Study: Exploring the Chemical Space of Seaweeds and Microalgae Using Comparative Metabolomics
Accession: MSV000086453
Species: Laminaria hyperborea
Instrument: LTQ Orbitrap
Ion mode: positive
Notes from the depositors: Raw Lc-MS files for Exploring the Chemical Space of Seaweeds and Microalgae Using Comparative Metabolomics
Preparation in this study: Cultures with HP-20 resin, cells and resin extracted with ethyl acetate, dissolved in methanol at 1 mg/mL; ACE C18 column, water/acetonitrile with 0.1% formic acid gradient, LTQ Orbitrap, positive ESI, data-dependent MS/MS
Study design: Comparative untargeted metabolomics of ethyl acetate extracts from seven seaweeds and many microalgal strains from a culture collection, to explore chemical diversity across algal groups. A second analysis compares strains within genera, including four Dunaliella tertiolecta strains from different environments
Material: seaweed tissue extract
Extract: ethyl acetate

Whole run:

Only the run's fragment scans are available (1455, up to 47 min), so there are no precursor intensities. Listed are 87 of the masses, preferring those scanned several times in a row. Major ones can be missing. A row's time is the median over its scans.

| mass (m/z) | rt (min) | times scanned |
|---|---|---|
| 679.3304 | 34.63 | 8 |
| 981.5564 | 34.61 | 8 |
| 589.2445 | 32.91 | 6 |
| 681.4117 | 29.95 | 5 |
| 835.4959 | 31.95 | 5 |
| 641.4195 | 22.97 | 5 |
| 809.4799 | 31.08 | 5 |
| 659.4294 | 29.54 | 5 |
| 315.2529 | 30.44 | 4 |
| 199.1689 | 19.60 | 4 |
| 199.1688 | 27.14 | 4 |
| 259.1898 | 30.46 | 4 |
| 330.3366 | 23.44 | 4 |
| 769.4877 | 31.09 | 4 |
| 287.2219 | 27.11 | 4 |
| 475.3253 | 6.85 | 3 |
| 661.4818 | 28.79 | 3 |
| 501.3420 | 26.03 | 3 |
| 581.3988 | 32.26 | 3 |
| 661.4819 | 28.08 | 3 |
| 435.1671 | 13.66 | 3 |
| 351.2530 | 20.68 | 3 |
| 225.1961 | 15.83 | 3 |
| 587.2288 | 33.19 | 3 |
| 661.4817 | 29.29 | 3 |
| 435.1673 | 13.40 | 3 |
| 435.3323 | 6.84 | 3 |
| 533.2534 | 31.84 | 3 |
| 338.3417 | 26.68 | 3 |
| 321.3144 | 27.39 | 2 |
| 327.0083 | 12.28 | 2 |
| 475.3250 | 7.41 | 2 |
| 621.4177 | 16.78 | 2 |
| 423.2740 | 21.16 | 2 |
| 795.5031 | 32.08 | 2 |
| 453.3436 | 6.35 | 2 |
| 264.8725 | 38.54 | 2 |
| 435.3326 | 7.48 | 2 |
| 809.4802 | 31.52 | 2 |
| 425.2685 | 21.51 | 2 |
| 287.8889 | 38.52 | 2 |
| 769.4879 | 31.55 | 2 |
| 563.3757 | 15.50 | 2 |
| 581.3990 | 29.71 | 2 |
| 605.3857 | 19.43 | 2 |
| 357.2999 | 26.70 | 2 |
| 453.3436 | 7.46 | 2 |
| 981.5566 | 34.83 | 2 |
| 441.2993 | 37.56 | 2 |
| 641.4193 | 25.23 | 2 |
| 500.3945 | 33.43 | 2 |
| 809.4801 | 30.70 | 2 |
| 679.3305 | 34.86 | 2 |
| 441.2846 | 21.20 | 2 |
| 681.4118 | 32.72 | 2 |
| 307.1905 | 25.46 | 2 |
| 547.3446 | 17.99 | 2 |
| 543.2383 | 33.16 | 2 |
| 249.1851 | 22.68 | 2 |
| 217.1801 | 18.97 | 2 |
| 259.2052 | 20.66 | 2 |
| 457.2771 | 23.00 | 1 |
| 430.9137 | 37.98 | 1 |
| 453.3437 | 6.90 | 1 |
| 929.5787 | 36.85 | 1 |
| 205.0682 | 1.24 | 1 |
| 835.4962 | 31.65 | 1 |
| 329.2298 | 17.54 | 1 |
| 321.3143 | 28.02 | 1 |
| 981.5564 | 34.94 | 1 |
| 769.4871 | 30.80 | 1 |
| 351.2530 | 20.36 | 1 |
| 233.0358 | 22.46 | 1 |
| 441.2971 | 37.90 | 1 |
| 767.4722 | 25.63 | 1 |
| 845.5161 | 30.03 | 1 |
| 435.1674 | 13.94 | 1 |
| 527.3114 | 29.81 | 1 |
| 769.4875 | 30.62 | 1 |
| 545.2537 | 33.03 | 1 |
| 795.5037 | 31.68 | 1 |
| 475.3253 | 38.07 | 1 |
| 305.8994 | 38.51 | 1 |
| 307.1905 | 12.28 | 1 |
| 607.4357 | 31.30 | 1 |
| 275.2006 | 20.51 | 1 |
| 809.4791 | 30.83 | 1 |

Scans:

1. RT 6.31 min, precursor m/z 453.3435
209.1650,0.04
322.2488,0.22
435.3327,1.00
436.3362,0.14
Mass differences fit H2O to 435.3327. Fragment formulas: 435.3327 C24H43N4O3+, 322.2488 C18H32N3O2+, 209.1650 C12H21N2O+. Tentatively O=C1CCCCCNC(=O)CCCCCNC(=O)CCCCCNC(=O)CCCCCN1 (C24H44N4O4, [M+H]+). Class: Lactams.
Ranked candidates for C24H44N4O4 [M+H]+:
  O=C1CCCCCNC(=O)CCCCCNC(=O)CCCCCNC(=O)CCCCCN1, p=0.65
  something else, p=0.35

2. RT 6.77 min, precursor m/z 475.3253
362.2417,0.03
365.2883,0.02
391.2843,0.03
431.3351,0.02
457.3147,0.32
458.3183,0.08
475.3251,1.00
Mass differences fit H2O to 457.3147. Ion C24H44N4NaO4+, likely [M+Na]+ of C24H44N4O4; structure open.
Ranked candidates for C24H44N4O4 [M+Na]+:
  O=C1CCCCCNC(=O)CCCCCNC(=O)CCCCCNC(=O)CCCCCN1, p=0.25
  CC(C)CC1NC(=O)C(CC(C)C)NC(=O)C(CC(C)C)NC(=O)C(CC(C)C)NC1=O, p=0.16
  O=C1CCCCC(=O)NCCCCCCNC(=O)CCCCC(=O)NCCCCCCN1, p=0.04
  something else, p=0.55

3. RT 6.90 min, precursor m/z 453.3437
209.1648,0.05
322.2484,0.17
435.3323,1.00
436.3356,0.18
Comes out with scan 2, and the two masses fit one molecule, C24H44N4O4, as [M+Na]+ there and [M+H]+ here. Mass differences fit H2O to 435.3323. Peaks explained: 435.3323 C24H43N4O3+, 322.2484 C18H32N3O2+, 209.1648 C12H21N2O+. Tentatively O=C1CCCCCNC(=O)CCCCCNC(=O)CCCCCNC(=O)CCCCCN1 (C24H44N4O4, [M+H]+). Class: Lactams.
Ranked candidates for C24H44N4O4 [M+H]+:
  O=C1CCCCCNC(=O)CCCCCNC(=O)CCCCCNC(=O)CCCCCN1, p=0.65
  something else, p=0.35

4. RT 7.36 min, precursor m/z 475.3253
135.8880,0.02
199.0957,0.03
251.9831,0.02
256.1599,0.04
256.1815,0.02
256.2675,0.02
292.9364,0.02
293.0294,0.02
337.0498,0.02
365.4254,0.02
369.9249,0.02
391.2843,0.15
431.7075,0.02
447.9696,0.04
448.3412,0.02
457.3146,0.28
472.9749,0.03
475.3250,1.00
Mass differences fit H2O to 457.3146. Ion C24H44N4NaO4+, likely [M+Na]+ of C24H44N4O4; structure open. A better scan would help confirm this.
Ranked candidates for C24H44N4O4 [M+Na]+:
  O=C1CCCCCNC(=O)CCCCCNC(=O)CCCCCNC(=O)CCCCCN1, p=0.20
  CC(C)CC1NC(=O)C(CC(C)C)NC(=O)C(CC(C)C)NC(=O)C(CC(C)C)NC1=O, p=0.13
  O=C1CCCCC(=O)NCCCCCCNC(=O)CCCCC(=O)NCCCCCCN1, p=0.03
  something else, p=0.64

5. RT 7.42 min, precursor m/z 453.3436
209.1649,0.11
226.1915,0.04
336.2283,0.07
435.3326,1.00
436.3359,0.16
Elutes with scan 4, and together they fit one molecule, C24H44N4O4, as [M+Na]+ there and [M+H]+ here. Mass differences fit H2O to 435.3326. Assigned ions: 435.3326 C24H43N4O3+, 209.1649 C12H21N2O+. Tentatively O=C1CCCCC(=O)NCCCCCCNC(=O)CCCCC(=O)NCCCCCCN1 (C24H44N4O4, [M+H]+). Class: Lactams.
Ranked candidates for C24H44N4O4 [M+H]+:
  O=C1CCCCC(=O)NCCCCCCNC(=O)CCCCC(=O)NCCCCCCN1, p=0.65
  O=C1CCCCCNC(=O)CCCCCNC(=O)CCCCCNC(=O)CCCCCN1, p=0.08
  something else, p=0.27

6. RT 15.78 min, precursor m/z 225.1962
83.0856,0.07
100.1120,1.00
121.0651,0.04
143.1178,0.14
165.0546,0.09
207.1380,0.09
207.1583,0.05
[M+H]+ of C13H24N2O, probably Dicyclohexylurea, O=C(NC1CCCCC1)NC1CCCCC1. A better scan would help confirm this.
Ranked candidates for C13H24N2O [M+H]+:
  Dicyclohexylurea, O=C(NC1CCCCC1)NC1CCCCC1, p=0.74
  something else, p=0.26

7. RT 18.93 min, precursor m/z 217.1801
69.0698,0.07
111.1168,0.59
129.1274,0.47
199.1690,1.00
Ion C12H25O3+, likely [M+H]+ of C12H24O3; structure open.
Ranked candidates for C12H24O3 [M+H]+:
  CC(C)C(=O)OCC(C)(C)C(O)C(C)C, p=0.10
  3-hydroxy-2,4,4-trimethylpentyl 2-methylpropanoate, CC(C)C(=O)OCC(C)C(O)C(C)(C)C, p=0.03
  something else, p=0.87

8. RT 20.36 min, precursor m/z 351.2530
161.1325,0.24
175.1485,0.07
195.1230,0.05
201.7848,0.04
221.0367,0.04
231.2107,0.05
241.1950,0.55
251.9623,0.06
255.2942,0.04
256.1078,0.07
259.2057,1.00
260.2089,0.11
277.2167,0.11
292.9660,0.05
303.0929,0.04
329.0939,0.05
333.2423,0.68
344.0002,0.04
Mass differences fit H2O to 333.2423. A weak lead: MG 18:4, C21H34O4, [M+H]+.

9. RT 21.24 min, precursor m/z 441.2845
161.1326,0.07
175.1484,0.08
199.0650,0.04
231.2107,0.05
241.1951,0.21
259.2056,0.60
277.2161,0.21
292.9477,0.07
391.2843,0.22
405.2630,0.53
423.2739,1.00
Ion C24H41O7+, likely [M+H]+ of C24H40O7; structure open. Class: Fatty Acyls.

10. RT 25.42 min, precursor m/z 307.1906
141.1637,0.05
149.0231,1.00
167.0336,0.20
Ion C18H27O4+, likely [M+H]+ of C18H26O4; structure open. Class: Benzene and substituted derivatives.

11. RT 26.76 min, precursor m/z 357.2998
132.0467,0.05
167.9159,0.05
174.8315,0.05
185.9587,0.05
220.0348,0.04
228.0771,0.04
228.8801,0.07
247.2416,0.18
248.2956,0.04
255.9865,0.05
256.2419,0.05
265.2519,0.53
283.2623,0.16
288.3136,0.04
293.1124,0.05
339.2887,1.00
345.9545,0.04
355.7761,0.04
Mass differences fit H2O to 339.2887. Ion C21H41O4+, likely [M+H]+ of C21H40O4; structure open. Class: Glycerolipids.

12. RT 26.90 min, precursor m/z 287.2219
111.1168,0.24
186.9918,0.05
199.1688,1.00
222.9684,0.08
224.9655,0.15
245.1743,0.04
Assigned product ions: 245.1743 C13H25O4+, 199.1688 C12H23O2+, 111.1168 C8H15+. Ion C16H31O4+, likely [M+H]+ of C16H30O4; structure open.
Ranked candidates for C16H30O4 [M+H]+:
  2,2,4-Trimethyl-1,3-pentadienol diisobutyrate, CC(C)C(=O)OCC(C)(C)C(OC(=O)C(C)C)C(C)C, p=0.19
  CCCOC(=O)C(C)(C)CCC(C)(C)C(=O)OCCC (in silico), p=0.04
  dipropyl 2-(2-methylpropyl)-2-propan-2-ylpropanedioate, CCCOC(=O)C(CC(C)C)(C(=O)OCCC)C(C)C, p=0.03
  something else, p=0.74

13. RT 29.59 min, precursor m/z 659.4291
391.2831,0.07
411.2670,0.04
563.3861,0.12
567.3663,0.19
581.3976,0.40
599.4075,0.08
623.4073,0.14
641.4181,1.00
Fucoxanthin, CC(=O)OC1CC(C)(C)C(=C=CC(C)=CC=CC(C)=CC=CC=C(C)C=CC=C(C)C(=O)CC23OC2(C)CC(O)CC3(C)C)C(C)(O)C1; C42H58O6, [M+H]+. No standard was run.
Ranked candidates for C42H58O6 [M+H]+:
  Fucoxanthin, CC(=O)OC1CC(C)(C)C(=C=CC(C)=CC=CC(C)=CC=CC=C(C)C=CC=C(C)C(=O)CC23OC2(C)CC(O)CC3(C)C)C(C)(O)C1, p=0.91
  something else, p=0.09

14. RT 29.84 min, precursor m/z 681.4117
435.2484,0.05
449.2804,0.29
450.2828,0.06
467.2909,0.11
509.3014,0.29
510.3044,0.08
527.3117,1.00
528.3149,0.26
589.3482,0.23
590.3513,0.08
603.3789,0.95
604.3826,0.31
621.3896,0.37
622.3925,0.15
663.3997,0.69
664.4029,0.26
Mass differences fit H2O to 663.3997, C2H4O2 to 621.3896. Assigned ions: 621.3896 C40H54NaO4+, 527.3117 C33H44NaO4+. Tentatively Fucoxanthin, CC(=O)OC1CC(C)(C)C(=C=CC(C)=CC=CC(C)=CC=CC=C(C)C=CC=C(C)C(=O)CC23OC2(C)CC(O)CC3(C)C)C(C)(O)C1 (C42H58O6, [M+Na]+).

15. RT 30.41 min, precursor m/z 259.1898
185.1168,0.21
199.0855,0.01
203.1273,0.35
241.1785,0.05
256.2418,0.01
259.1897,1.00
Mass differences fit H2O to 241.1785, C4H8 to 203.1273. Ion C14H27O4+, likely [M+H]+ of C14H26O4; structure open. A better scan would help confirm this.
Ranked candidates for C14H26O4 [M+H]+:
  dibutyladipate, CCCCOC(=O)CCCCC(=O)OCCCC, p=0.08
  Diisobutyl adipate, CC(C)COC(=O)CCCCC(=O)OCC(C)C, p=0.04
  10-butoxy-10-oxodecanoic acid, CCCCOC(=O)CCCCCCCCC(=O)O (in silico), p=0.03
  something else, p=0.85

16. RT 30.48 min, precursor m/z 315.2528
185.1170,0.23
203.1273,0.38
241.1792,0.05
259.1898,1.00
Mass differences fit C4H8 to 259.1898. [M+H]+ of C18H34O4, probably Dibutyl sebacate, CCCCOC(=O)CCCCCCCCC(=O)OCCCC. Class: Fatty Acyls.
Ranked candidates for C18H34O4 [M+H]+:
  Dibutyl sebacate, CCCCOC(=O)CCCCCCCCC(=O)OCCCC, p=0.87
  something else, p=0.13

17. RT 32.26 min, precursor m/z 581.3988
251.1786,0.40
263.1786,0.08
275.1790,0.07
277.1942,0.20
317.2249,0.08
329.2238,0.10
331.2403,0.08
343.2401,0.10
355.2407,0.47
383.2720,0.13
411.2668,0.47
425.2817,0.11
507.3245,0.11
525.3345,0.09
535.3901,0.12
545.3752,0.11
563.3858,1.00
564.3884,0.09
Ion C40H53O3+, likely [M+H]+ of C40H52O3; structure open.

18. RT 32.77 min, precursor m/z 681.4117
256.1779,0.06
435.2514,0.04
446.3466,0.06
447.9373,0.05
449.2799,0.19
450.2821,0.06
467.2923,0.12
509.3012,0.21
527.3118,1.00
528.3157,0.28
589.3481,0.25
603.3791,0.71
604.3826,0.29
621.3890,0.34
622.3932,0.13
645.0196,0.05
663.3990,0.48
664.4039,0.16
Mass differences fit C2H4O2 to 621.3890. Peaks explained: 603.3791 C40H52NaO3+, 589.3481 C35H50NaO6+, 527.3118 C33H44NaO4+. Likely Fucoxanthin, CC(=O)OC1CC(C)(C)C(=C=CC(C)=CC=CC(C)=CC=CC=C(C)C=CC=C(C)C(=O)CC23OC2(C)CC(O)CC3(C)C)C(C)(O)C1 or a close isomer (C42H58O6, [M+Na]+). Class: Prenol lipids.
Ranked candidates for C42H58O6 [M+Na]+:
  Fucoxanthin, CC(=O)OC1CC(C)(C)C(=C=CC(C)=CC=CC(C)=CC=CC=C(C)C=CC=C(C)C(=O)CC23OC2(C)CC(O)CC3(C)C)C(C)(O)C1, p=0.40
  CC(=O)OC1CC(C)(C)C2(C=CC(C)=CC=CC(C)=CC=CC=C(C)C=CC=C(C)C(=O)CC34OC3(C)CC(O)CC4(C)C)OC2(C)C1, p=0.03
  something else, p=0.57

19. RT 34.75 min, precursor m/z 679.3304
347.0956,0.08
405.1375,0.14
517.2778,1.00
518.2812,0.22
Mass differences fit C6H10O5 to 517.2778. Ion C33H52NaO13+, likely [M+Na]+ of C33H52O13; structure open.

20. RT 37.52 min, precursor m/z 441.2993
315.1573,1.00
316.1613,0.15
Likely Diisononyl phthalate, CC(C)CCCCCCOC(=O)c1ccccc1C(=O)OCCCCCCC(C)C or a close isomer (C26H42O4, [M+Na]+). Class: Benzene and substituted derivatives.
Ranked candidates for C26H42O4 [M+Na]+:
  Diisononyl phthalate, CC(C)CCCCCCOC(=O)c1ccccc1C(=O)OCCCCCCC(C)C, p=0.38
  Bis(3,5,5-trimethylhexyl) phthalate, CC(CCOC(=O)c1ccccc1C(=O)OCCC(C)CC(C)(C)C)CC(C)(C)C, p=0.10
  Di(2,6-dimethyl-4-heptyl) phthalate, CC(C)CC(CC(C)C)OC(=O)c1ccccc1C(=O)OC(CC(C)C)CC(C)C, p=0.06
  bis(2,4-dimethylheptyl) benzene-1,2-dicarboxylate, CCCC(C)CC(C)COC(=O)c1ccccc1C(=O)OCC(C)CC(C)CCC, p=0.06
  Dinonyl phthalate, CCCCCCCCCOC(=O)c1ccccc1C(=O)OCCCCCCCCC, p=0.05
  something else, p=0.35

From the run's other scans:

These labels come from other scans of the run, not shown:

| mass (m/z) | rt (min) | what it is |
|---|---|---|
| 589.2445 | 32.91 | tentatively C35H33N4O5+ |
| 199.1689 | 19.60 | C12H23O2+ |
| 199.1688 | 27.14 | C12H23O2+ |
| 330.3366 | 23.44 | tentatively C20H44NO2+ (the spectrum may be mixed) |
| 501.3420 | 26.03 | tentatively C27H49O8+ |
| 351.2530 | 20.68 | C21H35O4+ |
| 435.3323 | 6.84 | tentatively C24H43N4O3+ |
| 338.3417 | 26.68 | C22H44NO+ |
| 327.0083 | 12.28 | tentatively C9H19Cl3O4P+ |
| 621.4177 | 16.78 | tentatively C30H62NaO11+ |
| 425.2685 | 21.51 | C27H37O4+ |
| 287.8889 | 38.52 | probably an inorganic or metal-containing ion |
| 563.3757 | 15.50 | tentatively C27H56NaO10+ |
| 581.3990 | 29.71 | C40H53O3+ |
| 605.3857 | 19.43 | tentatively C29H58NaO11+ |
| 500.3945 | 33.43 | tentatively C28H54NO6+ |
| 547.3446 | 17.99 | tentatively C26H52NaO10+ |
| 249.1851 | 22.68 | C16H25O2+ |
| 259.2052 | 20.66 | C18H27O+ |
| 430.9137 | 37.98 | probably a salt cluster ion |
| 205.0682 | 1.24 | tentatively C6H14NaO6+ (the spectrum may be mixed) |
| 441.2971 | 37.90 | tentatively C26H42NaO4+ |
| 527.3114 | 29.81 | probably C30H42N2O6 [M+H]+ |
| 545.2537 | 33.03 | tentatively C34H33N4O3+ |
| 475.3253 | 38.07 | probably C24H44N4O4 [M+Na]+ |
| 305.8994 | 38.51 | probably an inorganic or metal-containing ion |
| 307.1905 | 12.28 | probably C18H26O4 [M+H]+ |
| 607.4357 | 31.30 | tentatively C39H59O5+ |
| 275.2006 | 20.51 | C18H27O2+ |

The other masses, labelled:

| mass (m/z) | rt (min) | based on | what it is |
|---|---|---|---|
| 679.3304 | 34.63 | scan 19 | probably C33H52O13 [M+Na]+ |
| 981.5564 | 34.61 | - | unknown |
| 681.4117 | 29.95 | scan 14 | tentatively Fucoxanthin, C42H58O6 [M+Na]+ |
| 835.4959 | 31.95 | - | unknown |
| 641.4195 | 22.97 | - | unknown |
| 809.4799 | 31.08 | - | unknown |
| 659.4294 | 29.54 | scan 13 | Fucoxanthin, C42H58O6 [M+H]+ |
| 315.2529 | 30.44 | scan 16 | likely Dibutyl sebacate, C18H34O4 [M+H]+, usually a lab contaminant |
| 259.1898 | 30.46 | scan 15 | probably C14H26O4 [M+H]+ |
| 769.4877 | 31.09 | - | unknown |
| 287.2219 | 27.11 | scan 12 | probably C16H30O4 [M+H]+ |
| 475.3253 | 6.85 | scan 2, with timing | probably [M+Na]+ of the molecule that gives 453.3437 (tentatively O=C1CCCCCNC(=O)CCCCCNC(=O)CCCCCNC(=O)CCCCCN1), usually a lab contaminant |
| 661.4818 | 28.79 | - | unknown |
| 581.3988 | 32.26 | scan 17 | probably C40H52O3 [M+H]+ |
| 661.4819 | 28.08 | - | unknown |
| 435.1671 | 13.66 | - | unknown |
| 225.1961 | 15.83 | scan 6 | likely Dicyclohexylurea, C13H24N2O [M+H]+, usually a lab contaminant |
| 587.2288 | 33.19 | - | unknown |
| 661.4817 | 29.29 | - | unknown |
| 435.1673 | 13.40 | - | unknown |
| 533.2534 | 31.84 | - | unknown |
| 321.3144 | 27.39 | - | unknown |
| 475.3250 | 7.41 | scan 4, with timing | probably [M+Na]+ of the molecule that gives 453.3436 (tentatively O=C1CCCCC(=O)NCCCCCCNC(=O)CCCCC(=O)NCCCCCCN1), usually a lab contaminant |
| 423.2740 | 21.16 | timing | probably [M+H-H2O]+ of the molecule that gives 441.2846 (C24H40O7) |
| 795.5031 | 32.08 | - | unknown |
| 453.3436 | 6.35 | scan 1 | tentatively O=C1CCCCCNC(=O)CCCCCNC(=O)CCCCCNC(=O)CCCCCN1, C24H44N4O4 [M+H]+, usually a lab contaminant |
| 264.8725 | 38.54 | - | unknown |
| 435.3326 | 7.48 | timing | probably [M+H-H2O]+ of the molecule that gives 453.3436 (tentatively O=C1CCCCC(=O)NCCCCCCNC(=O)CCCCC(=O)NCCCCCCN1), usually a lab contaminant |
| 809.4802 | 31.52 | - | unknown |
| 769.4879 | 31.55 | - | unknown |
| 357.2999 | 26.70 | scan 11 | probably C21H40O4 [M+H]+ |
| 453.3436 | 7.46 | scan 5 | tentatively O=C1CCCCC(=O)NCCCCCCNC(=O)CCCCC(=O)NCCCCCCN1, C24H44N4O4 [M+H]+, usually a lab contaminant |
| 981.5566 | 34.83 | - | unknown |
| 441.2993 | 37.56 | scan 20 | likely Diisononyl phthalate or an isomer, C26H42O4 [M+Na]+, usually a lab contaminant |
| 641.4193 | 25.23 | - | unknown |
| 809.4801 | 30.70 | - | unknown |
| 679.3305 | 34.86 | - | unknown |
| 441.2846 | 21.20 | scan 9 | probably C24H40O7 [M+H]+ |
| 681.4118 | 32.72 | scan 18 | likely Fucoxanthin or an isomer, C42H58O6 [M+Na]+ |
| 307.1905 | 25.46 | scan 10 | probably C18H26O4 [M+H]+ |
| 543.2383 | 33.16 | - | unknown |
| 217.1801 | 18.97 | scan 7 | probably C12H24O3 [M+H]+ |
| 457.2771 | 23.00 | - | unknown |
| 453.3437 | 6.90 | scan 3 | tentatively O=C1CCCCCNC(=O)CCCCCNC(=O)CCCCCNC(=O)CCCCCN1, C24H44N4O4 [M+H]+, usually a lab contaminant |
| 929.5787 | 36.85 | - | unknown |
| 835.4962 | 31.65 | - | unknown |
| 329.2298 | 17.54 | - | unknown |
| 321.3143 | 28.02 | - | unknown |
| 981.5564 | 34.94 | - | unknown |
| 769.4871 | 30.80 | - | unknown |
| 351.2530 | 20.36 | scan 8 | tentatively MG 18:4, C21H34O4 [M+H]+ |
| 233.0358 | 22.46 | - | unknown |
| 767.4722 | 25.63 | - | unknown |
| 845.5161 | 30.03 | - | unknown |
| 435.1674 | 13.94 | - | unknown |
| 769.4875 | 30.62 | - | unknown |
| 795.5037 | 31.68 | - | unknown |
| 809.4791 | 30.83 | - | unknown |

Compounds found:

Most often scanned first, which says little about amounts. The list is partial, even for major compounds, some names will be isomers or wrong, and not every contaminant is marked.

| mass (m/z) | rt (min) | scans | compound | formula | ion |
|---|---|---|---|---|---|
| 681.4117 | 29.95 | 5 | tentatively Fucoxanthin | C42H58O6 | [M+Na]+ |
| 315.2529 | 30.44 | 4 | likely Dibutyl sebacate, usually a lab contaminant | C18H34O4 | [M+H]+ |
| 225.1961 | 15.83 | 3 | likely Dicyclohexylurea, usually a lab contaminant | C13H24N2O | [M+H]+ |
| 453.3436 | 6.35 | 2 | tentatively O=C1CCCCCNC(=O)CCCCCNC(=O)CCCCCNC(=O)CCCCCN1, usually a lab contaminant | C24H44N4O4 | [M+H]+ |
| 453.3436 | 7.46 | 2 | tentatively O=C1CCCCC(=O)NCCCCCCNC(=O)CCCCC(=O)NCCCCCCN1, usually a lab contaminant | C24H44N4O4 | [M+H]+ |
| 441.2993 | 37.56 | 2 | likely Diisononyl phthalate or an isomer, usually a lab contaminant | C26H42O4 | [M+Na]+ |
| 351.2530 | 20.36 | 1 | tentatively MG 18:4 | C21H34O4 | [M+H]+ |